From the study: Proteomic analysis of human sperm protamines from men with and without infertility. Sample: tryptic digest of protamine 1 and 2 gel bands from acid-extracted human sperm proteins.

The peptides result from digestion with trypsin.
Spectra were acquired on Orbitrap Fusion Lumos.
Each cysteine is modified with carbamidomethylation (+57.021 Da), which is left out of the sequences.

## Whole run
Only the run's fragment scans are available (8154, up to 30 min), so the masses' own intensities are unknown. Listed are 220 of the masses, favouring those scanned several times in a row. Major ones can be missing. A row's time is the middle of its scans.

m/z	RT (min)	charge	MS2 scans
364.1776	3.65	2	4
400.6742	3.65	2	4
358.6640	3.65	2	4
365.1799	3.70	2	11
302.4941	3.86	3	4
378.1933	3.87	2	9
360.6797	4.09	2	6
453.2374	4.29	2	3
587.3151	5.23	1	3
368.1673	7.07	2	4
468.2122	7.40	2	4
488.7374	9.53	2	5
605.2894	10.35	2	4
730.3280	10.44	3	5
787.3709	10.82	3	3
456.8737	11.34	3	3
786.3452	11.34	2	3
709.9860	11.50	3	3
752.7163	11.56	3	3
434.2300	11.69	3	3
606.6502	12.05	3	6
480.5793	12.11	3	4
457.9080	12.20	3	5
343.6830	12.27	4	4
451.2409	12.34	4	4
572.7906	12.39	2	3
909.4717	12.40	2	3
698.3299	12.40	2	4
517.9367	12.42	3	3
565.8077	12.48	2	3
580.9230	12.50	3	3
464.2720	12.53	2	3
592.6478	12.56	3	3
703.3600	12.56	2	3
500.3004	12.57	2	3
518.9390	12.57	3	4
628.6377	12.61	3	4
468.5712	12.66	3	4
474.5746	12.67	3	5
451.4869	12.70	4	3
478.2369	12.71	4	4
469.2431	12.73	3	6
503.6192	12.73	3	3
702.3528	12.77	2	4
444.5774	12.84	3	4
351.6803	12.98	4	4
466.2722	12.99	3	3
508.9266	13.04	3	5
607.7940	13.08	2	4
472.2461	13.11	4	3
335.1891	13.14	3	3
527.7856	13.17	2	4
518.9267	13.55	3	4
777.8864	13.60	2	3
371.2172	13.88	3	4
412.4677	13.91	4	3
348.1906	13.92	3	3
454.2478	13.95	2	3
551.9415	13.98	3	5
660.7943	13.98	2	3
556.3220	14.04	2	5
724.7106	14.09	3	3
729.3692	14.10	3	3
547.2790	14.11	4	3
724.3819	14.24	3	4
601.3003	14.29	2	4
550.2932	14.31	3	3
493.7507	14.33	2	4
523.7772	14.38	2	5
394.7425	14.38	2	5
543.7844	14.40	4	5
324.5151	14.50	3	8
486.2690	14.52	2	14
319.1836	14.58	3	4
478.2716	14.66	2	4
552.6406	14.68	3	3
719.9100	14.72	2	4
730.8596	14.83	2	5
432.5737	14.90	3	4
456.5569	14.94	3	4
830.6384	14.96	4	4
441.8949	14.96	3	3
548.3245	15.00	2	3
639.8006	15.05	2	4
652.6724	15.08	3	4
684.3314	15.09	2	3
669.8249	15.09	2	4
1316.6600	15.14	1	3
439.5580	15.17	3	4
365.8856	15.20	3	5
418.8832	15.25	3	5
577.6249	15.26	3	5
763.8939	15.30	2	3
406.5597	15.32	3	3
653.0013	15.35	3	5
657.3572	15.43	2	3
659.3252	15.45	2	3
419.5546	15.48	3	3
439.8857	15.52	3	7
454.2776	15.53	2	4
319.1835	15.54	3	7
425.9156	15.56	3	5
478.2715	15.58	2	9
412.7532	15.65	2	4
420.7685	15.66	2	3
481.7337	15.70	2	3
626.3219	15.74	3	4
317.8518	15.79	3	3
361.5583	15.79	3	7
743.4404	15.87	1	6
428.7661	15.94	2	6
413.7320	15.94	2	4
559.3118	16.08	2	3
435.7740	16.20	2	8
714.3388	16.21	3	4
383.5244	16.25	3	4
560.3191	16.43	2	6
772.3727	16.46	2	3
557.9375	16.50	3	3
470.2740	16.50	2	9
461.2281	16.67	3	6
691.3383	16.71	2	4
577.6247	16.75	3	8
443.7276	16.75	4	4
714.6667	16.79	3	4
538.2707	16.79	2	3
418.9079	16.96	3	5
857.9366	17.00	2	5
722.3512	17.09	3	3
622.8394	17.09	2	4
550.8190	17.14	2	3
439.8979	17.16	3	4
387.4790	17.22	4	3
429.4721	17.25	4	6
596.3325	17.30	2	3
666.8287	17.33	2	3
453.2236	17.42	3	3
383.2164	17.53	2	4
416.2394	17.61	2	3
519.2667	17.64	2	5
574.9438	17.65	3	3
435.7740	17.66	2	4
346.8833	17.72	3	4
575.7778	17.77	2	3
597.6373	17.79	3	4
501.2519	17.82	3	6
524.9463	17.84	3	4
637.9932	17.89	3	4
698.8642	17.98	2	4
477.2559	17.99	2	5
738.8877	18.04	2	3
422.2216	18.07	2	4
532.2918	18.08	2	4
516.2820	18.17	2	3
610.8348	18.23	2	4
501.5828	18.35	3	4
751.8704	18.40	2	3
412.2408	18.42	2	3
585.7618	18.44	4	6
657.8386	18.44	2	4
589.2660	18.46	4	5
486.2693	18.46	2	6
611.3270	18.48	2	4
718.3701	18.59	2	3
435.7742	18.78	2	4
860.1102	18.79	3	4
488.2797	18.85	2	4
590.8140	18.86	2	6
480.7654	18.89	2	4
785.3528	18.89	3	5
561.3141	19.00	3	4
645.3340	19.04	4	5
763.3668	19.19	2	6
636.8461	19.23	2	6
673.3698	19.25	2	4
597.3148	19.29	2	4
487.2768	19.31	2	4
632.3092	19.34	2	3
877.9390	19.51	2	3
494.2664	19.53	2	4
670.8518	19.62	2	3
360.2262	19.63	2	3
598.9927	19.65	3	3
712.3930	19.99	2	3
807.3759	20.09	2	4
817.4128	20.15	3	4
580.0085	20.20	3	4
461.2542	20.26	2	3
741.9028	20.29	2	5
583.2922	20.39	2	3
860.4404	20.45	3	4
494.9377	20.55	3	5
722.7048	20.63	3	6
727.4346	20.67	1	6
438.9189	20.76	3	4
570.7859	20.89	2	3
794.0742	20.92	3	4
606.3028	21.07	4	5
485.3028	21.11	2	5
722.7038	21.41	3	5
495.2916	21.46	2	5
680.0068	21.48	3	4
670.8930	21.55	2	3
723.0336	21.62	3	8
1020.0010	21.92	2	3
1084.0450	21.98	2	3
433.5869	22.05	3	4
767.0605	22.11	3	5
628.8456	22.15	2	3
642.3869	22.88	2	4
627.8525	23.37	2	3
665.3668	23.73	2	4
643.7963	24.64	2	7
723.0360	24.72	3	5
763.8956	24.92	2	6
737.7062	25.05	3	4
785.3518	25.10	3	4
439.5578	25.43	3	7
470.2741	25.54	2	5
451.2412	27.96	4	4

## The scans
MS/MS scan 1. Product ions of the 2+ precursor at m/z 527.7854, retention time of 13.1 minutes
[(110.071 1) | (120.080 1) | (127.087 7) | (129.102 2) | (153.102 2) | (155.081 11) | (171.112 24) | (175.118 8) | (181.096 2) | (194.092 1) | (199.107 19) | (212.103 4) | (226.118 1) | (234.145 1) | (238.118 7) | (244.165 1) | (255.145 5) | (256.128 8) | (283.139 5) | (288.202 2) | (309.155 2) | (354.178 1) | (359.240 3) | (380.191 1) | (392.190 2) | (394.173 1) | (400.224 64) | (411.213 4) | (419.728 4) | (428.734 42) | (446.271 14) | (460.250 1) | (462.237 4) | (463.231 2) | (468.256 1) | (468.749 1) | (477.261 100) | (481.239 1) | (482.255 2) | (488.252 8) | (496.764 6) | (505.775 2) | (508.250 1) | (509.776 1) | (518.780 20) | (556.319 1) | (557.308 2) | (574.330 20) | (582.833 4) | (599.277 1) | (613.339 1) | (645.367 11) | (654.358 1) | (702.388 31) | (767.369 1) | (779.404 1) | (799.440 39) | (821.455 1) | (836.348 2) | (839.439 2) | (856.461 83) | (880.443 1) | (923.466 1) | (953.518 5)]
Annotated peaks: y1 = 175.118 | y2 = 288.202 | y3 = 359.240 | y4 = 446.271 | y5 = 574.330 | y6 = 645.367 | y7 = 702.388 | y8 = 799.440 | y8^2+ = 400.224 | y9 = 856.461 | y9^2+ = 428.734 | y10 = 953.518 | y10^2+ = 477.261 | b2 = 199.107 | b3 = 256.128 | b6 = 481.239 | b9 = 767.369 | b10 = 880.443 | y5-H2O = 556.319 | y5-NH3 = 557.308 | y9-NH3 = 839.439 | y9-H2O^2+ = 419.728 | y10-H2O^2+ = 468.256 | y10-NH3^2+ = 468.749 | b2-H2O = 181.096 | b3-H2O = 238.118 | b5-H2O = 392.190 | b6-H2O = 463.231 | a2 = 171.112 | p-H2O^2+ = 518.780 | internal PG-CO = 127.087 | internal PG = 155.081 | internal GPG = 212.103 | internal PGA = 226.118 | internal GPGA = 283.139 | internal PGPG = 309.155 | internal PGAQ = 354.178 | internal PGPGA = 380.191 | internal PGPGAQ = 508.250
Peptide: TPGPGAQSALR [99%]
Protein: Small ribosomal subunit protein uS11 (RPS14, P62263)

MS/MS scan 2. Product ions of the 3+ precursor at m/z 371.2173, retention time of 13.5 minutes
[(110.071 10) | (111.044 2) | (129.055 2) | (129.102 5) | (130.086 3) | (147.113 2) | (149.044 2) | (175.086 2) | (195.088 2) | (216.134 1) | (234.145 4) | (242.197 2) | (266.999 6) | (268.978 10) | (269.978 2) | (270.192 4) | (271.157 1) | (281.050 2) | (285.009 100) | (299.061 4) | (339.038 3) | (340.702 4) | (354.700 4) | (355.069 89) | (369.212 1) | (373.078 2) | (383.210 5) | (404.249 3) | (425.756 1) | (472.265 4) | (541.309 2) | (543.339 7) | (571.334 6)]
Annotated peaks: y1 = 147.113 | y2 = 234.145 | y4 = 404.249 | y5 = 541.309 | y5^2+ = 271.157 | b2 = 270.192 | b3 = 472.265 | b4 = 571.334 | b5^2+ = 354.700 | b6^2+ = 383.210 | y1-H2O = 129.102 | y1-NH3 = 130.086 | y2-H2O = 216.134 | a2 = 242.197 | a4 = 543.339 | imm. H = 110.071
Peptide: RLW[Oxidation]VHGLSK [90%]
Protein: Semenogelin-1 (SEMG1, P04279) (or a close relative)

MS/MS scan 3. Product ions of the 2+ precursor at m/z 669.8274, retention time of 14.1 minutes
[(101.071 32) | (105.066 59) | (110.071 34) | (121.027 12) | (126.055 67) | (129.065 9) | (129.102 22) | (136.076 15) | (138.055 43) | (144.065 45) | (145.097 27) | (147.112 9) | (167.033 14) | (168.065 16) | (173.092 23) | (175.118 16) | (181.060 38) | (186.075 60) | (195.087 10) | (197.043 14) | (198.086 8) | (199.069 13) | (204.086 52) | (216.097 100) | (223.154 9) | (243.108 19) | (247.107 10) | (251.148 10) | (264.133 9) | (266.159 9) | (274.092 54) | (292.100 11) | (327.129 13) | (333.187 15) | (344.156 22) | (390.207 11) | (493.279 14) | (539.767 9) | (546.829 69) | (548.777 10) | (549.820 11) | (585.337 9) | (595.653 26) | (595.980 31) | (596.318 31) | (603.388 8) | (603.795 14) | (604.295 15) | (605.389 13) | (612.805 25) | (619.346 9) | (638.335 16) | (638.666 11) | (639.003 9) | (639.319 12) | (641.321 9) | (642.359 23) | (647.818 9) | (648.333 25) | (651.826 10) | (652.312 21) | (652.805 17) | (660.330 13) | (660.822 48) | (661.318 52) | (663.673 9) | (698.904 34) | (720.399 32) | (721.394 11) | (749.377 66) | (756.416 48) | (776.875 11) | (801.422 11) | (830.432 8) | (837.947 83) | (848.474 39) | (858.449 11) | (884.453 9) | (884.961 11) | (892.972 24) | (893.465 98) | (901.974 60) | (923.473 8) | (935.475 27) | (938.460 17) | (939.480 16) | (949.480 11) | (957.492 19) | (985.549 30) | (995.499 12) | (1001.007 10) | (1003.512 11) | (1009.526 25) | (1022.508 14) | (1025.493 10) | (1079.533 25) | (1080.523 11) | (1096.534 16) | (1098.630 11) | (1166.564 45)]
Annotated peaks: y1 = 175.118 | y3 = 333.187 | y6 = 648.333 | y7 = 749.377 | y9 = 935.475 | y10 = 1022.508 | y11 = 1079.533 | y12 = 1166.564 | b2 = 173.092 | y8-H2O = 830.432 | a2 = 145.097 | p-H2O^2+ = 660.822 | p-NH3^2+ = 661.318
Peptide: TASGSSVTSLDGTR [99%]
Protein: Protein NDRG1 (NDRG1, Q92597)

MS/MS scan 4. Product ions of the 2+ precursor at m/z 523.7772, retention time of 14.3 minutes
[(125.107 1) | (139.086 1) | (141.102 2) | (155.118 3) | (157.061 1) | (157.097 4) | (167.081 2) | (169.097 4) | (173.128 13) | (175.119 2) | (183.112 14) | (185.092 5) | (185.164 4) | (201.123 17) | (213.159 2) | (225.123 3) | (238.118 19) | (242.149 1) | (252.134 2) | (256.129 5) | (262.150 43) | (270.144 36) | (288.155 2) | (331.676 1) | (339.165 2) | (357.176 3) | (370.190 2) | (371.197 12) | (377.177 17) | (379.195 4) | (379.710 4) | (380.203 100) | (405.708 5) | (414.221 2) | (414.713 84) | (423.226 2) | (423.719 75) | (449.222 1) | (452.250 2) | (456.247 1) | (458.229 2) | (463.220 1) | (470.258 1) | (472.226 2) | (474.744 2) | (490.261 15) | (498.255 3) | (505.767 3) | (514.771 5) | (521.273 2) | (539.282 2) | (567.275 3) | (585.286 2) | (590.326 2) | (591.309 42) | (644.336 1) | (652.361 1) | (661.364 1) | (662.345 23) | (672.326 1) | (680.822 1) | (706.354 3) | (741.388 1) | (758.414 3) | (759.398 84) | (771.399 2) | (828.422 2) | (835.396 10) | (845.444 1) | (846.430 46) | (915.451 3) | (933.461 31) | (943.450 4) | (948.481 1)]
Annotated peaks: y1 = 175.119 | y2 = 262.150 | y3 = 377.177 | y4 = 490.261 | y5 = 591.309 | y6 = 662.345 | y6^2+ = 331.676 | y7 = 759.398 | y7^2+ = 380.203 | y8 = 846.430 | y8^2+ = 423.719 | y9 = 933.461 | b2 = 201.123 | b3 = 288.155 | b5 = 456.247 | y6-H2O = 644.336 | y7-H2O = 741.388 | y7-H2O^2+ = 371.197 | y8-H2O = 828.422 | y8-H2O^2+ = 414.713 | y9-H2O = 915.451 | y9-H2O^2+ = 458.229 | b2-H2O = 183.112 | b3-H2O = 270.144 | b6-H2O = 539.282 | b7-H2O = 652.361 | a2 = 173.128 | p-H2O^2+ = 514.771 | internal PA-CO = 141.102 | internal SP-CO = 157.097 | internal SP-H2O = 167.081 | internal PA = 169.097 | internal SP = 185.092 | internal SPA-H2O = 238.118 | internal SPA = 256.129 | internal SPAT = 357.176 | internal PATLN[Deamidated] = 498.255 | internal PATLN[Deamidated]S = 585.286
Peptide: LSSPATLN[Deamidated]SR [99%]
Protein: Trypsin (P00761, Sus scrofa), a common contaminant

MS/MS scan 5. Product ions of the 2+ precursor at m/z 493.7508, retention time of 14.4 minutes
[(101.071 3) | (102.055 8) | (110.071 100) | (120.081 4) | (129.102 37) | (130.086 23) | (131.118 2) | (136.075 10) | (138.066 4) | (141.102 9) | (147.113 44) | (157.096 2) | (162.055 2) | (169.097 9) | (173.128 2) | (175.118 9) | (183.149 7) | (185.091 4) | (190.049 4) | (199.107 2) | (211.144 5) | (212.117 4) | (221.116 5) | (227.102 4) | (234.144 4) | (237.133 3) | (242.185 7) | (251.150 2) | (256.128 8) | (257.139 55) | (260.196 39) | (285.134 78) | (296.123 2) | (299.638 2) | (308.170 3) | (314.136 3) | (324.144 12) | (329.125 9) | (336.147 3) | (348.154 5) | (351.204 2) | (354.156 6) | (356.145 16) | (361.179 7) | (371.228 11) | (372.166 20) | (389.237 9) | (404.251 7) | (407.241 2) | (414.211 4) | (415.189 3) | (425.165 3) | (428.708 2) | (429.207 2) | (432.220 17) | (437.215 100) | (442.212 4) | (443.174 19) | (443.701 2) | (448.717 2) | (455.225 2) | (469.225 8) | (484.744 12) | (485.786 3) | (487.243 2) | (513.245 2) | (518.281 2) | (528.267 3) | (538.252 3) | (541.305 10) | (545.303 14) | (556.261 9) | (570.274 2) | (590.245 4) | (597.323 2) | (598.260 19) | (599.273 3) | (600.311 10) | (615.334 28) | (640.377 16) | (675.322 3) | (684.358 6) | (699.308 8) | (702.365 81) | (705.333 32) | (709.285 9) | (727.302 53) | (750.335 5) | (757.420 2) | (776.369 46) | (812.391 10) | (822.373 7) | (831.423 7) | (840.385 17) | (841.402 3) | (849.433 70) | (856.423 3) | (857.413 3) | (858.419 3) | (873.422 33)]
Annotated peaks: y1 = 147.113 | y2 = 260.196 | y3 = 389.237 | y4 = 518.281 | y5 = 615.334 | y5^2+ = 308.170 | y6 = 702.365 | y7 = 849.433 | b2 = 285.134 | b3 = 372.166 | b5 = 598.260 | b5^2+ = 299.638 | b6 = 727.302 | b7 = 840.385 | y1-H2O = 129.102 | y1-NH3 = 130.086 | y2-H2O = 242.185 | y3-H2O = 371.228 | y5-H2O = 597.323 | y6-H2O = 684.358 | y7-H2O = 831.423 | b3-H2O = 354.156 | b6-H2O = 709.285 | b7-H2O = 822.373 | a2 = 257.139 | a6 = 699.308 | a7 = 812.391 | p-H2O^2+ = 484.744 | internal SP-CO = 157.096 | internal SP = 185.091 | internal PE-CO = 199.107 | internal PE = 227.102 | internal SPE-H2O = 296.123 | internal SPE = 314.136 | internal PEE = 356.145 | internal SPEE = 443.174 | internal PEEL = 469.225 | imm. E = 102.055 | imm. H = 110.071 | imm. F = 120.081
Peptide: HFSPEELK [99%]
Protein: Alpha-crystallin B chain (CRYAB, P02511)

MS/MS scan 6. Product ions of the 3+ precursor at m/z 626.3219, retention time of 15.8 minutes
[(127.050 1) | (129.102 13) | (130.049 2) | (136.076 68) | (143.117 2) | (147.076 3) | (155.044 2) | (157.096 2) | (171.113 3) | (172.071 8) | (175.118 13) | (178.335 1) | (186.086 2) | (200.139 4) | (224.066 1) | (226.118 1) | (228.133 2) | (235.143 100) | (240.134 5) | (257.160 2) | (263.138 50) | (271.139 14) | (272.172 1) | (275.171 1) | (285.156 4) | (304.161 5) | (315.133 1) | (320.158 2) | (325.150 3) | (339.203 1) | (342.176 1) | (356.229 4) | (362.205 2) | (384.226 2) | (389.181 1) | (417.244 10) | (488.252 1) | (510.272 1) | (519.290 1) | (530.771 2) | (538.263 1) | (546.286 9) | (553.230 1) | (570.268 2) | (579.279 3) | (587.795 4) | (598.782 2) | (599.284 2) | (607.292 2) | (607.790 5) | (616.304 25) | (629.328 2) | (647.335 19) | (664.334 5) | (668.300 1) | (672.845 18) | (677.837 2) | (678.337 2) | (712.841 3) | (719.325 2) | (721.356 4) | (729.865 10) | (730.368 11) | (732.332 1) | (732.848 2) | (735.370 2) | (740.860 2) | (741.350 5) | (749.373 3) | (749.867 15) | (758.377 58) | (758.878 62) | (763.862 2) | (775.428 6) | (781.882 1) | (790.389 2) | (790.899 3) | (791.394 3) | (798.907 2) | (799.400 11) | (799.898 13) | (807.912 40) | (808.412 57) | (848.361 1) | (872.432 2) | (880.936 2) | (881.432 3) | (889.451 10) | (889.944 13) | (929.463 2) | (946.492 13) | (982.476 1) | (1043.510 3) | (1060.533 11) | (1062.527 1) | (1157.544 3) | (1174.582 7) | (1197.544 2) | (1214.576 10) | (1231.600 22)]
Annotated peaks: y1 = 175.118 | y2 = 304.161 | y3 = 417.244 | y4 = 546.286 | y5 = 647.335 | y6 = 775.428 | y8 = 946.492 | y9 = 1060.533 | y9^2+ = 530.771 | y10 = 1174.582 | y10^2+ = 587.795 | y11 = 1231.600 | y11^2+ = 616.304 | y12^2+ = 672.845 | y13^2+ = 729.865 | y14^2+ = 758.377 | y15^2+ = 807.912 | y16^2+ = 889.451 | b2 = 263.138 | b3 = 362.205 | y8-NH3 = 929.463 | y9-NH3 = 1043.510 | y10-NH3 = 1157.544 | y10-NH3^2+ = 579.279 | y11-NH3 = 1214.576 | y11-NH3^2+ = 607.790 | y12-NH3^2+ = 664.334 | y13-NH3^2+ = 721.356 | y14-H2O^2+ = 749.373 | y14-NH3^2+ = 749.867 | y15-H2O^2+ = 798.907 | y16-NH3^2+ = 880.936 | b6-NH3 = 629.328 | a2 = 235.143 | internal VG-CO = 129.102 | internal LG-CO = 143.117 | internal VG = 157.096 | internal LG = 171.113 | internal GN = 172.071 | internal NL-CO = 200.139 | internal NL = 228.133 | internal VGN = 271.139 | internal GNL = 285.156 | internal YVG = 320.158 | internal GNLG = 342.176 | internal VGNL = 384.226 | imm. Y = 136.076 | y13^2+ iso1 = 730.368 | y14^2+ iso1 = 758.878 | y15^2+ iso1 = 808.412 | y16-NH3^2+ iso1 = 881.432
Peptide: VYVGNLGNNGNKTELER [99%]
Protein: Serine/arginine-rich splicing factor 3 (SRSF3, P84103)

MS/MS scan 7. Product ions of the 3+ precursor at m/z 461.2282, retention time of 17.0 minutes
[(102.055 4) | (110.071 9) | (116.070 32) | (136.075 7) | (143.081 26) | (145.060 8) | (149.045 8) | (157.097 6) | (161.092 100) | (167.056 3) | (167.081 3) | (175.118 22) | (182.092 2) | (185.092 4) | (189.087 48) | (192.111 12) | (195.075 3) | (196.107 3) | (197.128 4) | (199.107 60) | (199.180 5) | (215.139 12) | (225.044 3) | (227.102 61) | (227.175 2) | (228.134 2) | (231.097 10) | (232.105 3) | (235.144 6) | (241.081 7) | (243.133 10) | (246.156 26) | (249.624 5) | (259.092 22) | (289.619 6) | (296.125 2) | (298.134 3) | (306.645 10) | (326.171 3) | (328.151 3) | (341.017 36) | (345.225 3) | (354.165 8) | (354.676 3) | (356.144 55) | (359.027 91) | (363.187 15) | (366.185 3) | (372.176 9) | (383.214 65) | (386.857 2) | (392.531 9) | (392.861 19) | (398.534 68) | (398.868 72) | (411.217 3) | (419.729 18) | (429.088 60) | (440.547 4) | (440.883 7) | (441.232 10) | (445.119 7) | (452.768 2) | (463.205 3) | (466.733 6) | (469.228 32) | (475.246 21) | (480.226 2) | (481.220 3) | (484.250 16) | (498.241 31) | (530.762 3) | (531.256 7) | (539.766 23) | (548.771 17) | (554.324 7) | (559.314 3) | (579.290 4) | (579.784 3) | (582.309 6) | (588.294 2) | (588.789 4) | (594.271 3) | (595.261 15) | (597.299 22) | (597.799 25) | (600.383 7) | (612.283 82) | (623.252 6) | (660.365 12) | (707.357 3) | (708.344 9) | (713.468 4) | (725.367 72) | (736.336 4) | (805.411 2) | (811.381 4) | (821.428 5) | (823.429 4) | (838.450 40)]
Annotated peaks: y1 = 175.118 | y2 = 246.156 | y3 = 383.214 | y3^2+ = 192.111 | y4 = 498.241 | y4^2+ = 249.624 | y5 = 612.283 | y5^2+ = 306.645 | y6 = 725.367 | y6^2+ = 363.187 | y7 = 838.450 | y7^2+ = 419.729 | y8^2+ = 484.250 | y9^2+ = 548.771 | y10^2+ = 597.299 | y10^3+ = 398.534 | b2 = 189.087 | y3-NH3 = 366.185 | y4-H2O = 480.226 | y5-H2O = 594.271 | y5-NH3 = 595.261 | y5-NH3^2+ = 298.134 | y6-H2O = 707.357 | y6-NH3 = 708.344 | y6-NH3^2+ = 354.676 | y7-NH3 = 821.428 | y7-NH3^2+ = 411.217 | y8-H2O^2+ = 475.246 | y9-H2O^2+ = 539.766 | y10-H2O^2+ = 588.294 | y10-NH3^2+ = 588.789 | a2 = 161.092 | internal SP-CO = 157.097 | internal SP-H2O = 167.081 | internal SP = 185.092 | internal PE-CO = 199.107 | internal LL-CO = 199.180 | internal EL-CO = 215.139 | internal PE = 227.102 | internal LL = 227.175 | internal LN = 228.134 | internal EE-CO = 231.097 | internal EE-H2O = 241.081 | internal EL = 243.133 | internal EE = 259.092 | internal EEL-H2O = 354.165 | internal PEE = 356.144 | internal EEL = 372.176 | internal PEEL = 469.228 | internal PEELL = 582.309 | imm. E = 102.055 | imm. H = 110.071 | y10^3+ iso1 = 398.868 | y10^2+ iso1 = 597.799
Peptide: TSPEELLNDHAR [99%]
Protein: Sperm protein associated with the nucleus on the X chromosome B1 (SPANXB1, Q9NS25) (or a close relative)

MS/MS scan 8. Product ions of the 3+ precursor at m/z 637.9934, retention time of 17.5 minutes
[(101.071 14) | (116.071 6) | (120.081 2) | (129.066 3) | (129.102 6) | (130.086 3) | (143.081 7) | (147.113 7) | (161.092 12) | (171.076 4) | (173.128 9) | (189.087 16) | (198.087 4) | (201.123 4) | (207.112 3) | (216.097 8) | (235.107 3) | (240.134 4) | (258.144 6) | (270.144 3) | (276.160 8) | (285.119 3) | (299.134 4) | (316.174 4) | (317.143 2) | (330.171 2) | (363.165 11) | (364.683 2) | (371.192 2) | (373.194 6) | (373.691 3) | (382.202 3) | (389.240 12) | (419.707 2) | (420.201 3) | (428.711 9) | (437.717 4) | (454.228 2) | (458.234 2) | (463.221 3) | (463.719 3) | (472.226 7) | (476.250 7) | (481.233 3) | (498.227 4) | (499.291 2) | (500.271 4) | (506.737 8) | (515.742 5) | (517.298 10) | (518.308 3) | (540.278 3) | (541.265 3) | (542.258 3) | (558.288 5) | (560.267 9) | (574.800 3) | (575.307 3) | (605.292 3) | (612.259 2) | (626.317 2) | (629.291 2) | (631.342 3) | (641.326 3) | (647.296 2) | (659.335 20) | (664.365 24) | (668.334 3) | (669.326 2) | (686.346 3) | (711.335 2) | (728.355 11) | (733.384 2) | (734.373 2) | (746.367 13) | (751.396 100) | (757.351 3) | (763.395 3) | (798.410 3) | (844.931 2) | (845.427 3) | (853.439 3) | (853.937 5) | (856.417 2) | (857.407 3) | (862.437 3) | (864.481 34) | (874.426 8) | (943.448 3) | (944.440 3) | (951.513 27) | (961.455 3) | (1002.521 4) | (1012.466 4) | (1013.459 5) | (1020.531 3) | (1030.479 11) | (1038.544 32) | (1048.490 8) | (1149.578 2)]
Annotated peaks: y1 = 147.113 | y3 = 389.240 | y4 = 517.298 | y5 = 664.365 | y6 = 751.396 | y7 = 864.481 | y8 = 951.513 | y9 = 1038.544 | y13^2+ = 734.373 | y14^2+ = 798.410 | b2 = 189.087 | b3 = 317.143 | b5 = 560.267 | b6 = 659.335 | b6^2+ = 330.171 | b7 = 746.367 | b7^2+ = 373.691 | b8 = 874.426 | b8^2+ = 437.717 | b9 = 961.455 | b9^2+ = 481.233 | b10 = 1048.490 | y1-H2O = 129.102 | y1-NH3 = 130.086 | y2-H2O = 258.144 | y4-H2O = 499.291 | y4-NH3 = 500.271 | y6-H2O = 733.384 | y9-H2O = 1020.531 | y10-NH3 = 1149.578 | y10-H2O^2+ = 574.800 | y15-H2O^2+ = 853.439 | y15-NH3^2+ = 853.937 | b2-H2O = 171.076 | b3-H2O = 299.134 | b5-H2O = 542.258 | b6-H2O = 641.326 | b7-H2O = 728.355 | b7-H2O^2+ = 364.683 | b8-H2O = 856.417 | b8-H2O^2+ = 428.711 | b9-H2O = 943.448 | b9-H2O^2+ = 472.226 | b10-H2O = 1030.479 | b10-H2O^2+ = 515.742 | a2 = 161.092 | a6 = 631.342 | internal SI-CO = 173.128 | internal SQ-H2O = 198.087 | internal SI = 201.123 | internal SF-CO = 207.112 | internal SQ = 216.097 | internal SF = 235.107 | internal SFQ = 363.165 | internal QIE = 371.192 | internal ISFQ = 476.250 | imm. Q = 101.071 | imm. F = 120.081 | y10-H2O^2+ iso1 = 575.307
Peptide: STQKDVSQSSISFQIEK [99%]
Protein: Semenogelin-2 (SEMG2, Q02383)

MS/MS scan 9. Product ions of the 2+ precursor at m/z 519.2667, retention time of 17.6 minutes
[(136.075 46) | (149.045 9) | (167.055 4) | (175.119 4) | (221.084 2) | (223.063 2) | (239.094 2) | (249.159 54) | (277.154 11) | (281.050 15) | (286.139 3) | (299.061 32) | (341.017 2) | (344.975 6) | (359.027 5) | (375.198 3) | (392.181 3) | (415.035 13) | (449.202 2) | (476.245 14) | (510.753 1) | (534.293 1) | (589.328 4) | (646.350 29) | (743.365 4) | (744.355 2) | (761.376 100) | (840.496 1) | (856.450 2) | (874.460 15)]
Annotated peaks: y1 = 175.119 | y3 = 375.198 | y4 = 476.245 | y5 = 589.328 | y6 = 646.350 | y7 = 761.376 | y8 = 874.460 | b2 = 277.154 | b3 = 392.181 | b4 = 449.202 | y7-H2O = 743.365 | y7-NH3 = 744.355 | y8-H2O = 856.450 | a2 = 249.159 | p-NH3^2+ = 510.753 | internal LDG = 286.139 | imm. Y = 136.075
Peptide: YLDGLTAER [99%]
Protein: Keratin, type II cytoskeletal 2 epidermal (KRT2, P35908) (or a close relative), a common contaminant

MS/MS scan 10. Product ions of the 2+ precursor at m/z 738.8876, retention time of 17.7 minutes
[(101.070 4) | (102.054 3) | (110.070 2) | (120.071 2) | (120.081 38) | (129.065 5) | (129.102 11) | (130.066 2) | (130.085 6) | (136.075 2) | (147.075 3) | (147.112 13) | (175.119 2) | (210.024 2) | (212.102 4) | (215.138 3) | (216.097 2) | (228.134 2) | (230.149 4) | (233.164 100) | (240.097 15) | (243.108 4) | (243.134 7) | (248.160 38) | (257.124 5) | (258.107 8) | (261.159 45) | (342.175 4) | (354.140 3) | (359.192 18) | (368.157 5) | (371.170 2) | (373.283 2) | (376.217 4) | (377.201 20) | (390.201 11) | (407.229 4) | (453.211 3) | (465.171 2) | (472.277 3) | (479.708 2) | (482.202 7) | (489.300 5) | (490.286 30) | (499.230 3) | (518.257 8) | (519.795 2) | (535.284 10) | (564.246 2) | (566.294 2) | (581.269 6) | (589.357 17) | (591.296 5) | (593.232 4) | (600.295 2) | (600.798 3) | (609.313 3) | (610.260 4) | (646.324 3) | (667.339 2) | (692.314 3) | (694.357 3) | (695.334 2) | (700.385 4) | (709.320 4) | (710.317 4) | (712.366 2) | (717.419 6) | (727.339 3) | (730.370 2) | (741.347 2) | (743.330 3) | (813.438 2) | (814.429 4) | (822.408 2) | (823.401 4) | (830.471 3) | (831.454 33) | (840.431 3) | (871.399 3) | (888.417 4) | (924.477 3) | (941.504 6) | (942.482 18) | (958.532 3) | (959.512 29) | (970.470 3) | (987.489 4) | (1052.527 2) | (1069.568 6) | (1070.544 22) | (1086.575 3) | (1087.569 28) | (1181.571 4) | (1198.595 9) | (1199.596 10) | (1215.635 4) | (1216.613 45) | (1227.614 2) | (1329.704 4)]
Annotated peaks: y1 = 147.112 | y2 = 248.160 | y3 = 377.201 | y4 = 490.286 | y5 = 589.357 | y6 = 717.419 | y7 = 831.454 | y8 = 959.512 | y9 = 1087.569 | y10 = 1216.613 | y11 = 1329.704 | b2 = 261.159 | b3 = 390.201 | b4 = 518.257 | b5 = 646.324 | b7 = 888.417 | b8 = 987.489 | y1-H2O = 129.102 | y1-NH3 = 130.085 | y2-H2O = 230.149 | y3-H2O = 359.192 | y4-H2O = 472.277 | y6-NH3 = 700.385 | y7-H2O = 813.438 | y7-NH3 = 814.429 | y7-H2O^2+ = 407.229 | y8-H2O = 941.504 | y8-NH3 = 942.482 | y9-H2O = 1069.568 | y9-NH3 = 1070.544 | y9-H2O^2+ = 535.284 | y10-H2O = 1198.595 | y10-NH3 = 1199.596 | y10-NH3^2+ = 600.295 | b6-NH3 = 743.330 | b7-NH3 = 871.399 | a2 = 233.164 | p-NH3^2+ = 730.370 | internal LE-CO = 215.138 | internal QV = 228.134 | internal EQ-H2O = 240.097 | internal QN = 243.108 | internal LE = 243.134 | internal QQ = 257.124 | internal EQ = 258.107 | internal NQV = 342.175 | imm. Q = 101.070 | imm. E = 102.054 | imm. F = 120.081 | y10-NH3^2+ iso1 = 600.798
Peptide: FLEQQNQVLETK [99%]
Protein: Keratin, type II cytoskeletal 73 (KRT73, Q86Y46) (or a close relative), a common contaminant

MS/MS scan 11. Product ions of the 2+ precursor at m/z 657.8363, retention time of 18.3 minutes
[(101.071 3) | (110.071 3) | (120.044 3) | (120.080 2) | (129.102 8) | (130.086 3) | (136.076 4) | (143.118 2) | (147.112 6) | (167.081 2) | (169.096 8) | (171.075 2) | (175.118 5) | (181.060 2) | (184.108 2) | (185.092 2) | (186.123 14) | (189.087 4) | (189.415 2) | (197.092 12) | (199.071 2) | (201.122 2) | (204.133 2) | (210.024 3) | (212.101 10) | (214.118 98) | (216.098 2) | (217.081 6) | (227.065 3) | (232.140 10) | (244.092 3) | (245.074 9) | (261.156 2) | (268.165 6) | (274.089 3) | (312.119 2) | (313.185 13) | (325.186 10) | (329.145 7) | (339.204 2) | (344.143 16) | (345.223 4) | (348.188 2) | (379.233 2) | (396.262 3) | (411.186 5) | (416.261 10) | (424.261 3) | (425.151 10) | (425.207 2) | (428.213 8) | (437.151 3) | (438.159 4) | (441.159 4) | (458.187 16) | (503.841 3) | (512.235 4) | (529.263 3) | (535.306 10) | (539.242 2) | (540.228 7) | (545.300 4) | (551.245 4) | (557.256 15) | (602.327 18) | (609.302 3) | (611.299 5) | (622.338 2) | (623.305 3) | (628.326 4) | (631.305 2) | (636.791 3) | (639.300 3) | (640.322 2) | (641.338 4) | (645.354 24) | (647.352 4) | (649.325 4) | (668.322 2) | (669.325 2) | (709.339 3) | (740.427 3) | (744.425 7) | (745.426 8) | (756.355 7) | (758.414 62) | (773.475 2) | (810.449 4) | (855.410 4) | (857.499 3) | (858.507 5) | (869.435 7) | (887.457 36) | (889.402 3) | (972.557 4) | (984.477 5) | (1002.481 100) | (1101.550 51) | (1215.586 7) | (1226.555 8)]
Annotated peaks: y1 = 175.118 | y2 = 232.140 | y3 = 345.223 | y4 = 416.261 | y5 = 545.300 | y6 = 602.327 | y8 = 758.414 | y9 = 887.457 | y10 = 1002.481 | y11 = 1101.550 | y12 = 1215.586 | b2 = 214.118 | b3 = 313.185 | b4 = 428.213 | b5 = 557.256 | y7-H2O = 641.338 | y10-H2O = 984.477 | b2-NH3 = 197.092 | b4-NH3 = 411.186 | b5-H2O = 539.242 | b5-NH3 = 540.228 | b6-NH3 = 639.300 | a2 = 186.123 | a5 = 529.263 | p-NH3^2+ = 649.325 | internal GGE = 244.092 | internal NVD = 329.145 | internal VDE = 344.143 | internal NVDE = 458.187
Peptide: VNVDEVGGEALGR [99%]
Protein: Hemoglobin subunit beta (HBB, P68871) (or a close relative)
Further peaks fit a co-eluting peptide: EDPNLVPSISNK (2+, m/z 656.84): y1 = 147.112 | b2 = 245.074 | y2 = 261.156 | y3 = 348.188 | y6 = 645.354 | b6 = 668.322 | y7 = 744.425

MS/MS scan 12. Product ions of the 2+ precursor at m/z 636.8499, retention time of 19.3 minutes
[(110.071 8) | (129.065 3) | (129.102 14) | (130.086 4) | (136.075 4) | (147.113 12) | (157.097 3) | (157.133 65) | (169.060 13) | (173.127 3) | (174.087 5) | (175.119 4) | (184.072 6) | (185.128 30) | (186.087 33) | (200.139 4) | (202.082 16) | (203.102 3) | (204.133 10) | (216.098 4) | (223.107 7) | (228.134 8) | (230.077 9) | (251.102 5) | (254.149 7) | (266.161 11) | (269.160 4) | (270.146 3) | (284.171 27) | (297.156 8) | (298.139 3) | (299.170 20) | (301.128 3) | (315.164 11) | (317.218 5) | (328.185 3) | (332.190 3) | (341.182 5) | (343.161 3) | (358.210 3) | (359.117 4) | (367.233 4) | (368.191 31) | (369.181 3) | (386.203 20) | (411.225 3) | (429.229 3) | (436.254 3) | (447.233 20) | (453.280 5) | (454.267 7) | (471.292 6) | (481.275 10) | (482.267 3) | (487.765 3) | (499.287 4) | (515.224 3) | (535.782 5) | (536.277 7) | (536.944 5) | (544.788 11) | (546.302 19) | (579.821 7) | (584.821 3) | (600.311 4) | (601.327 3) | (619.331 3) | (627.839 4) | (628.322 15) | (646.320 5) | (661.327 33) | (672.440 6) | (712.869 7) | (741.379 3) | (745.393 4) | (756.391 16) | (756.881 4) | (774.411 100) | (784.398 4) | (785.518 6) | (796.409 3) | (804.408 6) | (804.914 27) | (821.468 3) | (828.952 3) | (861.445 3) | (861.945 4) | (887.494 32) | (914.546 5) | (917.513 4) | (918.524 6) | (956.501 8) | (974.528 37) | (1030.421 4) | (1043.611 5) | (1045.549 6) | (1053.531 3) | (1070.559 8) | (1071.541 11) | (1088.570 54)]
Annotated peaks: y1 = 147.113 | y2 = 284.171 | y3 = 447.233 | y4 = 546.302 | y5 = 661.327 | y6 = 774.411 | y7 = 887.494 | y8 = 974.528 | y8^2+ = 487.765 | y9 = 1088.570 | y9^2+ = 544.788 | y10^2+ = 601.327 | b2 = 185.128 | b3 = 299.170 | b4 = 386.203 | b5 = 499.287 | y1-H2O = 129.102 | y1-NH3 = 130.086 | y2-H2O = 266.161 | y9-H2O = 1070.559 | y9-NH3 = 1071.541 | y9-H2O^2+ = 535.782 | y9-NH3^2+ = 536.277 | b4-H2O = 368.191 | b5-H2O = 481.275 | a2 = 157.133 | a4 = 358.210 | a5 = 471.292 | p-H2O^2+ = 627.839 | internal NS-CO = 174.087 | internal NS-H2O = 184.072 | internal LN-CO = 200.139 | internal NS = 202.082 | internal LN = 228.134 | internal LNS-H2O = 297.156 | internal YH = 301.128 | internal LNS = 315.164 | internal IDV = 328.185 | internal DVYH = 515.224 | imm. H = 110.071 | imm. Y = 136.075
Peptide: ALNSIIDVYHK [99%]
Protein: Protein S100-A8 (S100A8, P05109)

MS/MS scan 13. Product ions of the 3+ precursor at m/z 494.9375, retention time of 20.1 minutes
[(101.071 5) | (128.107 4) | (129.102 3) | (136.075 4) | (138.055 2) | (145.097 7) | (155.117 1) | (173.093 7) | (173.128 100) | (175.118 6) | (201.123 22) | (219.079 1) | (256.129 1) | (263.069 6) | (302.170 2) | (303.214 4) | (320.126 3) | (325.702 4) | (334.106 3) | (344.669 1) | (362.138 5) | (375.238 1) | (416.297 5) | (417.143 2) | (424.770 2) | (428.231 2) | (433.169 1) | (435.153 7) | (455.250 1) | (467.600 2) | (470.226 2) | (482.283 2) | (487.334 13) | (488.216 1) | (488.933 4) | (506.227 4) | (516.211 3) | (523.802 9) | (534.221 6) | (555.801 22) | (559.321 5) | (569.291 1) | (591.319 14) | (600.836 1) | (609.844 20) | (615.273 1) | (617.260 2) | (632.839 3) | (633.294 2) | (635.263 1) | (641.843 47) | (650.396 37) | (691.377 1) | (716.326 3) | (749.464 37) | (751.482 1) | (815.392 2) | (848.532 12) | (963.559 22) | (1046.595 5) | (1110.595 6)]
Annotated peaks: y1 = 175.118 | y2 = 303.214 | y3 = 416.297 | y4 = 487.334 | y5 = 650.396 | y5^2+ = 325.702 | y6 = 749.464 | y6^2+ = 375.238 | y7 = 848.532 | y7^2+ = 424.770 | y8 = 963.559 | y8^2+ = 482.283 | y9 = 1110.595 | y9^2+ = 555.801 | y10^2+ = 591.319 | y11^2+ = 641.843 | y11^3+ = 428.231 | y12^2+ = 691.377 | b2 = 201.123 | b3 = 302.170 | b6 = 635.263 | y9-CH4SO = 1046.595 | y9-CH4SO^2+ = 523.802 | y10-CH4SO^2+ = 559.321 | y11-CH4SO^2+ = 609.844 | y11-H2O^2+ = 632.839 | b6-H2O = 617.260 | b7-H2O = 716.326 | b8-H2O = 815.392 | a2 = 173.128 | p-H2O^3+ = 488.933 | internal TA-CO = 145.097 | internal TA = 173.093 | internal AM[Oxidation] = 219.079 | internal M[Oxidation]D = 263.069 | internal TAM[Oxidation] = 320.126 | internal AM[Oxidation]D = 334.106 | internal M[Oxidation]DV = 362.138 | internal TAM[Oxidation]D = 435.153 | imm. Y = 136.075
Peptide: TVTAM[Oxidation]DVVYALKR [99%]
Protein: Histone H4 (H4C1, P62805)

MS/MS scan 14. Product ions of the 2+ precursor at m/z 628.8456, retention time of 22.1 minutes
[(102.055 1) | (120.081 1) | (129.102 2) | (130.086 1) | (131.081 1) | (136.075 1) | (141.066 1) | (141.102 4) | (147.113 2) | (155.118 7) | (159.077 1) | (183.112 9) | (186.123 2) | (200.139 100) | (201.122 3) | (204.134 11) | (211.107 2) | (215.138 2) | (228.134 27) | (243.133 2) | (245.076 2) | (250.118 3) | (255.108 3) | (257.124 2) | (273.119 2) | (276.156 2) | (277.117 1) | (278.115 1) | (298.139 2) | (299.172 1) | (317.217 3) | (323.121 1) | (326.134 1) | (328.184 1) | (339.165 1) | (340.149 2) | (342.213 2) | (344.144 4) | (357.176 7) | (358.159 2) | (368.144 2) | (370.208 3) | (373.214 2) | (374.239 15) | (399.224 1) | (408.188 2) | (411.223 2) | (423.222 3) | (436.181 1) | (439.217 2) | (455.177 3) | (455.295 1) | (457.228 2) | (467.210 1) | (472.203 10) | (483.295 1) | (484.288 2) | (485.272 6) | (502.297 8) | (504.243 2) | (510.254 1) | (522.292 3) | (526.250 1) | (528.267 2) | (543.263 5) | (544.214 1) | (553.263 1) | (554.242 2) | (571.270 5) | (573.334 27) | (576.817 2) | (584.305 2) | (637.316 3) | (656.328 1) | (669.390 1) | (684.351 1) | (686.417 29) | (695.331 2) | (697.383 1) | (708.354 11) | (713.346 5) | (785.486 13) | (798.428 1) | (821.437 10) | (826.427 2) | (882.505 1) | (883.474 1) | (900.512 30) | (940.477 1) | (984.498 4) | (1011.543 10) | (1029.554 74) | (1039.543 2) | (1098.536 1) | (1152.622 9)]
Annotated peaks: y1 = 147.113 | y2 = 204.134 | y3 = 317.217 | y4 = 374.239 | y5 = 502.297 | y6 = 573.334 | y7 = 686.417 | y8 = 785.486 | y9 = 900.512 | y10 = 1029.554 | b2 = 228.134 | b3 = 357.176 | b4 = 472.203 | b5 = 571.270 | b6 = 684.351 | b9 = 940.477 | y1-H2O = 129.102 | y1-NH3 = 130.086 | y2-H2O = 186.123 | y5-NH3 = 485.272 | y7-NH3 = 669.390 | y9-H2O = 882.505 | y10-H2O = 1011.543 | b2-NH3 = 211.107 | b3-H2O = 339.165 | b3-NH3 = 340.149 | b4-NH3 = 455.177 | b5-H2O = 553.263 | b5-NH3 = 554.242 | a2 = 200.139 | internal IE-CO = 215.138 | internal IE = 243.133 | internal ED = 245.076 | internal AQG = 257.124 | internal QGI = 299.172 | internal EDV-H2O = 326.134 | internal DVI = 328.184 | internal EDV = 344.144 | internal IED = 358.159 | internal IAQG = 370.208 | internal DVIA = 399.224 | internal IEDV = 457.228 | imm. E = 102.055
Peptide: NIEDVIAQGIGK [99%]
Protein: Large ribosomal subunit protein P2 (RPLP2, P05387)

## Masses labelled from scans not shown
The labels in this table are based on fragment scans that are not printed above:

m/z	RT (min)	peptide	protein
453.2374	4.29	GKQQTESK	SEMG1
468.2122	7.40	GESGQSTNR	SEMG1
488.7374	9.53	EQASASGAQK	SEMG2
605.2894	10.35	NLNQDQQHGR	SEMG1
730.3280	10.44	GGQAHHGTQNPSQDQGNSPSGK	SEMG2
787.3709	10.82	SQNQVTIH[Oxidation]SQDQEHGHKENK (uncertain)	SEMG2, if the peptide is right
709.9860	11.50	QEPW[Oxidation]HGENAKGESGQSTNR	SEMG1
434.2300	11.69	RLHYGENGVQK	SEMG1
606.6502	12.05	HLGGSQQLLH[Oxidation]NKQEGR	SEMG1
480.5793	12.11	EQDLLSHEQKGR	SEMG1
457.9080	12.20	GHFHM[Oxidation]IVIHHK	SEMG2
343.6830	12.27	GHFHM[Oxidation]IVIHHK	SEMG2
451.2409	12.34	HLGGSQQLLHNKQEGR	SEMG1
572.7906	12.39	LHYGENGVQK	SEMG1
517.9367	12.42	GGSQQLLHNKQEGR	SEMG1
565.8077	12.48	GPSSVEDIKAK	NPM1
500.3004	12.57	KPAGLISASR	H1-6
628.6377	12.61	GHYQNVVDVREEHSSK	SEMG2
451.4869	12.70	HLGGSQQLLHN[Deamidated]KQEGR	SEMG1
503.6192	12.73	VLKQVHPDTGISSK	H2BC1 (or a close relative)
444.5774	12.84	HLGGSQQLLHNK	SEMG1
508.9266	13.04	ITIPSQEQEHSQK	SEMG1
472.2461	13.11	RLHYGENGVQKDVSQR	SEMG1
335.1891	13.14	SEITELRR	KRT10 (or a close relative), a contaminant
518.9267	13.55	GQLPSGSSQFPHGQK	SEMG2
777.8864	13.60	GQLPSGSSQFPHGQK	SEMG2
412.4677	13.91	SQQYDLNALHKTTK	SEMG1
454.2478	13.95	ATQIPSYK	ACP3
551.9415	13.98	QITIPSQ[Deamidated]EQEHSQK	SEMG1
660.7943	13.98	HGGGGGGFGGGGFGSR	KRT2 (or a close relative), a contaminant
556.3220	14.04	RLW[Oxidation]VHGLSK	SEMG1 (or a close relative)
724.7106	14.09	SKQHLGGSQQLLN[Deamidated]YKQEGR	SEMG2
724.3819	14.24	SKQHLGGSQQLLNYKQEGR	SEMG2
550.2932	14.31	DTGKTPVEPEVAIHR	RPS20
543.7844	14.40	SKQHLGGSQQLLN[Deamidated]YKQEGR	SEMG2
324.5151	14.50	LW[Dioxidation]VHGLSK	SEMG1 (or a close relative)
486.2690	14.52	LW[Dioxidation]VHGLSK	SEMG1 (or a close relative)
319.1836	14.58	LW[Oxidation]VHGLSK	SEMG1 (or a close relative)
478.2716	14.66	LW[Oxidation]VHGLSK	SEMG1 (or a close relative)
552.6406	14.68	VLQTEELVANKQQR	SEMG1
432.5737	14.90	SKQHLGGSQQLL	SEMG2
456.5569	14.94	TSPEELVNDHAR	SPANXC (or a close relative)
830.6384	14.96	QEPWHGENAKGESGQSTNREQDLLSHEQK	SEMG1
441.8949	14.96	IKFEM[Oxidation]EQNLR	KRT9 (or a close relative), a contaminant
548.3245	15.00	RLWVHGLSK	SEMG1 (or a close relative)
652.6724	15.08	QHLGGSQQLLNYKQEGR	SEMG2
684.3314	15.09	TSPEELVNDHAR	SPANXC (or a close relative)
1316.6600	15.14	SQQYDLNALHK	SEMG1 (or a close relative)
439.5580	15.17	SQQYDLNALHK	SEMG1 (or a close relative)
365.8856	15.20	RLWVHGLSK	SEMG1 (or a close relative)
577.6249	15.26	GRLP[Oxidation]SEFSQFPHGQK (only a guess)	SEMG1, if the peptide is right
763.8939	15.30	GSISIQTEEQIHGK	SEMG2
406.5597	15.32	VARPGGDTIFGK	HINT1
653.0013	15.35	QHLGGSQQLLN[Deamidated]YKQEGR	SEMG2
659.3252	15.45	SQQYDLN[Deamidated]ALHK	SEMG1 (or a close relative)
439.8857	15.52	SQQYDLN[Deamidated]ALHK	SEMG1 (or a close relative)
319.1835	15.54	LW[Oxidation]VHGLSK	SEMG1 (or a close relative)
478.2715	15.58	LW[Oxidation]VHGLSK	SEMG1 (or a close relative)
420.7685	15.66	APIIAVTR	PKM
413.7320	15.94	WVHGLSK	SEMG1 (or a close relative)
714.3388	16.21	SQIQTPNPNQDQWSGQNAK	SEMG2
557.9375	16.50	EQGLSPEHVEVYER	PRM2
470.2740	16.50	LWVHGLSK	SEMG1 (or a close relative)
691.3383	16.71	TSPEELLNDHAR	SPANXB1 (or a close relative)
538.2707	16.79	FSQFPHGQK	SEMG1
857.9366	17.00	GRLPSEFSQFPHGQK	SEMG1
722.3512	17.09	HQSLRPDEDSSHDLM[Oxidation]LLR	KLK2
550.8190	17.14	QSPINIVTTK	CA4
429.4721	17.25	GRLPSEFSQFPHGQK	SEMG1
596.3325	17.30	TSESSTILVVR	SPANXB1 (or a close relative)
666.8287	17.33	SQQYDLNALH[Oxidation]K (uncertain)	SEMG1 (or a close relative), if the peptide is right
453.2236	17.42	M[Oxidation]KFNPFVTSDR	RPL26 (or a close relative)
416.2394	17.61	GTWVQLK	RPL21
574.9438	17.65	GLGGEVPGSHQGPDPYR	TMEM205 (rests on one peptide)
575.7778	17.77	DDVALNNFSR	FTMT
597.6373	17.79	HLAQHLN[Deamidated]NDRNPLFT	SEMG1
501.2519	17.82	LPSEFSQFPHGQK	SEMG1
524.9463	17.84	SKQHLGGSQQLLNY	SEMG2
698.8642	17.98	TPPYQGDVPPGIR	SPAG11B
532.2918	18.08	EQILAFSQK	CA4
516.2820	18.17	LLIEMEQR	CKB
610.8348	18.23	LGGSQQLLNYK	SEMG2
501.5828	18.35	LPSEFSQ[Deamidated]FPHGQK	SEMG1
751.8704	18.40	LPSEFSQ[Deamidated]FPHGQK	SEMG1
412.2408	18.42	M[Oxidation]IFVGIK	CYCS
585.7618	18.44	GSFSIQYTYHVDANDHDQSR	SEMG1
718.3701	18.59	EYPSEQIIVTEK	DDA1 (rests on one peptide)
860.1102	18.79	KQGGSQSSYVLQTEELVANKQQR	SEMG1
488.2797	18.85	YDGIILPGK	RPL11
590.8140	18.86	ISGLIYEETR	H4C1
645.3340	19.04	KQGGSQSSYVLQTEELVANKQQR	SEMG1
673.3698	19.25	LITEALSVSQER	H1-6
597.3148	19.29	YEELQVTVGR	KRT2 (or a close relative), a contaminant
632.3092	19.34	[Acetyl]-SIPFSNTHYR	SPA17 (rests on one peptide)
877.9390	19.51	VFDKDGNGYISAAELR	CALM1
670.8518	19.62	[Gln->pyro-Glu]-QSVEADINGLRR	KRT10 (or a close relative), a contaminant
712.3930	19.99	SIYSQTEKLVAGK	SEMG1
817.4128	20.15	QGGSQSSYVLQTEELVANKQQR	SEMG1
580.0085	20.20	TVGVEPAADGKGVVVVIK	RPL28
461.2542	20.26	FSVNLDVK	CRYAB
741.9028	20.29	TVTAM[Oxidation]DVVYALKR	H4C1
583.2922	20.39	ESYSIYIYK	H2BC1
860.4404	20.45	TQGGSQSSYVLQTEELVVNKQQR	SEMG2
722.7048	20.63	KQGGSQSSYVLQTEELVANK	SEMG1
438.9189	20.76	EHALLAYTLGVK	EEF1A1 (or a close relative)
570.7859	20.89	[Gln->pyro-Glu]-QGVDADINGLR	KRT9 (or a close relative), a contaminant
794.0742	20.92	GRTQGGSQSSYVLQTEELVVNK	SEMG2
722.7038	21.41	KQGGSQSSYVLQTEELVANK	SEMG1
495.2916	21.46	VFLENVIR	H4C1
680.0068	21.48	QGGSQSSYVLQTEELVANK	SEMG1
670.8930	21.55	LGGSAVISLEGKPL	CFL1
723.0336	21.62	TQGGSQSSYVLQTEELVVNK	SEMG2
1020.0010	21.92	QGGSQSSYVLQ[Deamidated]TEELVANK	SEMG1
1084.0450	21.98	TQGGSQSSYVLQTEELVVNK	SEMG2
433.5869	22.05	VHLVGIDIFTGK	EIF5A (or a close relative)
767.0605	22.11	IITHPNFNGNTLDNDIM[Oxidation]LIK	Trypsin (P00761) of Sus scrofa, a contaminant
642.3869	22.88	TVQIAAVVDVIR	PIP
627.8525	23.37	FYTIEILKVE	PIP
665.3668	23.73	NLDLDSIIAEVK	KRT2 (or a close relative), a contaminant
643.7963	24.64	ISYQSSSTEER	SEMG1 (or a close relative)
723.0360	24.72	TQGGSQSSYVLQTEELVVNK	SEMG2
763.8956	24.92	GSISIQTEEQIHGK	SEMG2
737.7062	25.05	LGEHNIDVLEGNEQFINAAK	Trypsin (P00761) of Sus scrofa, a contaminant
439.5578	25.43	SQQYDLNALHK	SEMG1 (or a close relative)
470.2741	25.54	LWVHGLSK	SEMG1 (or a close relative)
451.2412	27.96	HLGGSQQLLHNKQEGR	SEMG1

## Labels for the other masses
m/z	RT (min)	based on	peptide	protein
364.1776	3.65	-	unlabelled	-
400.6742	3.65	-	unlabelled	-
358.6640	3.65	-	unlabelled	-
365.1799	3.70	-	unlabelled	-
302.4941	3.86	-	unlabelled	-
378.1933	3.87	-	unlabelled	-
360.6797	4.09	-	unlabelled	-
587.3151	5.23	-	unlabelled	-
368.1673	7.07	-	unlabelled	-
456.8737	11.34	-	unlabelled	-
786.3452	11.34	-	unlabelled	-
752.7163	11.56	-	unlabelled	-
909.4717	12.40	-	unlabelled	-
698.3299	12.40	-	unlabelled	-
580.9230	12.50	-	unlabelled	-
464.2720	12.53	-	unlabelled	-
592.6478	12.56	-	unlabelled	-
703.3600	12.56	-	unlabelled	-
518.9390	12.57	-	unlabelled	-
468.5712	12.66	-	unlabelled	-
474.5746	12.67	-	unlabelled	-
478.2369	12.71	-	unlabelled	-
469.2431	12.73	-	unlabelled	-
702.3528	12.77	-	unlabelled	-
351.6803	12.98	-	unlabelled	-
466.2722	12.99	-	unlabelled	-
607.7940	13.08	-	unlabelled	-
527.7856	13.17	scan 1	TPGPGAQSALR	RPS14
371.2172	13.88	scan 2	RLW[Oxidation]VHGLSK	SEMG1 (or a close relative)
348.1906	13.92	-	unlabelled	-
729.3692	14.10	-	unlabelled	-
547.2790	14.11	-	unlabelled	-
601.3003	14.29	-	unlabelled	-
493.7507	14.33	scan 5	HFSPEELK	CRYAB
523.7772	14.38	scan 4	LSSPATLN[Deamidated]SR	Trypsin (P00761) of Sus scrofa, a contaminant
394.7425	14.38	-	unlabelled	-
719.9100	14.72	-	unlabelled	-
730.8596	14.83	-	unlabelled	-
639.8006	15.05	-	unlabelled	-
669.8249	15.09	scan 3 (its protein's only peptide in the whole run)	TASGSSVTSLDGTR	NDRG1 (rests on one peptide)
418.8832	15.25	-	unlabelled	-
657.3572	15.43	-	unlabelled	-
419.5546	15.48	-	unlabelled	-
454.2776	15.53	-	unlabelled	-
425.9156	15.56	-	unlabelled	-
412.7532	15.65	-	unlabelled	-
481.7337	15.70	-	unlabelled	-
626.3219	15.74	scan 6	VYVGNLGNNGNKTELER	SRSF3
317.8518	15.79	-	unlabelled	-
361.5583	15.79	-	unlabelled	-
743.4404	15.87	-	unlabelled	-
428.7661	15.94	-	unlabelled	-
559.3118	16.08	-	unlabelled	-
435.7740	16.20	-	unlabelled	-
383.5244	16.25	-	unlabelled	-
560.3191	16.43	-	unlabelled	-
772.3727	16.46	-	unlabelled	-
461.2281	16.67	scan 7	TSPEELLNDHAR	SPANXB1 (or a close relative)
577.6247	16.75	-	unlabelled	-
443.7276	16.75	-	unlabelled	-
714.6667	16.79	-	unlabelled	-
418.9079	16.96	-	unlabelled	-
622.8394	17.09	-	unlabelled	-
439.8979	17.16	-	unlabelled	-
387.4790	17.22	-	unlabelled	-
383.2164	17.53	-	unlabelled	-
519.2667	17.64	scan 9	YLDGLTAER	KRT2 (or a close relative), a contaminant
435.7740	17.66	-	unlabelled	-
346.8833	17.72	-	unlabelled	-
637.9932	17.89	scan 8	STQKDVSQSSISFQIEK	SEMG2
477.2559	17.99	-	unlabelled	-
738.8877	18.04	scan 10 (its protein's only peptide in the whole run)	FLEQQNQVLETK	KRT73 (or a close relative), a contaminant (rests on one peptide)
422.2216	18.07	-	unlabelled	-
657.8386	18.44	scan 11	VNVDEVGGEALGR	HBB (or a close relative)
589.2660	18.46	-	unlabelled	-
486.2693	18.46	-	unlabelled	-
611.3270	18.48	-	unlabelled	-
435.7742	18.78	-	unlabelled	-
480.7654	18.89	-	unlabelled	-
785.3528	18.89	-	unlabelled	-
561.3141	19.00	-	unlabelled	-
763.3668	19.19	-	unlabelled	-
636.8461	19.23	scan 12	ALNSIIDVYHK	S100A8
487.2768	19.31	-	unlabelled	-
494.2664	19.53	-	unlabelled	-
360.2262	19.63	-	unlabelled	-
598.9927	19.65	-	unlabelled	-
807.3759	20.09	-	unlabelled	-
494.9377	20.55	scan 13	TVTAM[Oxidation]DVVYALKR	H4C1
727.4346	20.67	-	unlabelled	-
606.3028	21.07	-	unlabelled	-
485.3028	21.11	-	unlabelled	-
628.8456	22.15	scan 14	NIEDVIAQGIGK	RPLP2
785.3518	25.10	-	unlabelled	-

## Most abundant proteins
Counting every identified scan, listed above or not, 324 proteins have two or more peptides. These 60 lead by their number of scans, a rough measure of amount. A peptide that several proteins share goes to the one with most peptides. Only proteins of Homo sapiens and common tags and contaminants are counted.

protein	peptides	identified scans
Semenogelin-1 (SEMG1, P04279)	165	753
Semenogelin-2 (SEMG2, Q02383)	115	418
Trypsin (P00761, Sus scrofa), a common contaminant	21	108
Keratin, type II cytoskeletal 1 (KRT1, P04264), a common contaminant	37	70
Histone H2A type 1-A (H2AC1, Q96QV6)	26	62
Keratin, type I cytoskeletal 10 (KRT10, P13645), a common contaminant	29	56
Histone H4 (H4C1, P62805)	15	56
Histone H2B type 1-A (H2BC1, Q96A08)	18	50
Protamine-2 (PRM2, P04554)	17	45
Keratin, type II cytoskeletal 2 epidermal (KRT2, P35908), a common contaminant	21	40
Histone H1t (H1-6, P22492)	17	39
Heat shock-related 70 kDa protein 2 (HSPA2, P54652)	19	34
Keratin, type I cytoskeletal 9 (KRT9, P35527), a common contaminant	17	34
Sperm protein associated with the nucleus on the X chromosome B1 (SPANXB1, Q9NS25)	11	33
Heat shock protein beta-1 (HSPB1, P04792)	16	27
Histone H3.3 (H3-3A, P84243)	13	27
Cathelicidin antimicrobial peptide (CAMP, P49913)	13	26
Cytochrome c oxidase subunit 5B, mitochondrial (COX5B, P10606)	10	24
A-kinase anchor protein 4 (AKAP4, Q5JQC9)	17	23
Elongation factor 1-alpha 1 (EEF1A1, P68104) (or a close relative)	9	21
Prostatic acid phosphatase (ACP3, P15309)	13	20
Actin, cytoplasmic 2 (ACTG1, P63261) (or a close relative)	11	19
Ferritin, mitochondrial (FTMT, Q8N4E7)	9	19
Ferritin heavy chain (FTH1, P02794)	8	19
Lactotransferrin (LTF, P02788)	15	18
Endoplasmic reticulum chaperone BiP (HSPA5, P11021)	11	18
Protein S100-A9 (S100A9, P06702)	10	18
Protein-glutamine gamma-glutamyltransferase 4 (TGM4, P49221)	12	17
Peptidyl-prolyl cis-trans isomerase A (PPIA, P62937)	10	17
Albumin (ALB, P02768)	9	17
Prolactin-inducible protein (PIP, P12273)	8	17
Sterol carrier protein 2 (SCP2, P22307)	8	17
Calmodulin-1 (CALM1, P0DP23)	5	17
Peptidyl-prolyl cis-trans isomerase B (PPIB, P23284)	10	16
Profilin-1 (PFN1, P07737)	10	15
Phospholipid hydroperoxide glutathione peroxidase GPX4 (GPX4, P36969)	10	15
Beta-lactoglobulin (LGB, P02754, Bos taurus), a common contaminant	10	15
Small ribosomal subunit protein uS4 (RPS9, P46781)	9	15
Small ribosomal subunit protein eS19 (RPS19, P39019)	8	15
Serine/arginine-rich splicing factor 3 (SRSF3, P84103)	7	15
Small ribosomal subunit protein uS17 (RPS11, P62280)	11	14
Small ribosomal subunit protein uS11 (RPS14, P62263)	8	14
Midkine (MDK, P21741)	8	14
Small ribosomal subunit protein uS9 (RPS16, P62249)	8	14
Large ribosomal subunit protein uL24 (RPL26, P61254)	7	14
Cytochrome c (CYCS, P99999)	7	14
Small ribosomal subunit protein uS13 (RPS18, P62269)	10	13
Keratin, type I cytoskeletal 14 (KRT14, P02533), a common contaminant	9	13
Large ribosomal subunit protein eL21 (RPL21, P46778)	8	13
Large ribosomal subunit protein eL28 (RPL28, P46779)	8	13
Large ribosomal subunit protein eL13 (RPL13, P26373)	8	13
Alpha-crystallin B chain (CRYAB, P02511)	7	13
Ropporin-1A (ROPN1, Q9HAT0)	7	13
Large ribosomal subunit protein uL11 (RPL12, P30050)	6	13
Large ribosomal subunit protein uL23 (RPL23A, P62750)	6	13
Endoplasmin (HSP90B1, P14625)	9	12
Large ribosomal subunit protein eL33 (RPL35A, P18077)	7	12
Sperm protein associated with the nucleus on the X chromosome C (SPANXC, Q9NY87) (or a close relative)	5	12
Prostate-specific antigen (KLK3, P07288)	5	12
Testis-specific H1 histone (H1-7, Q75WM6)	6	11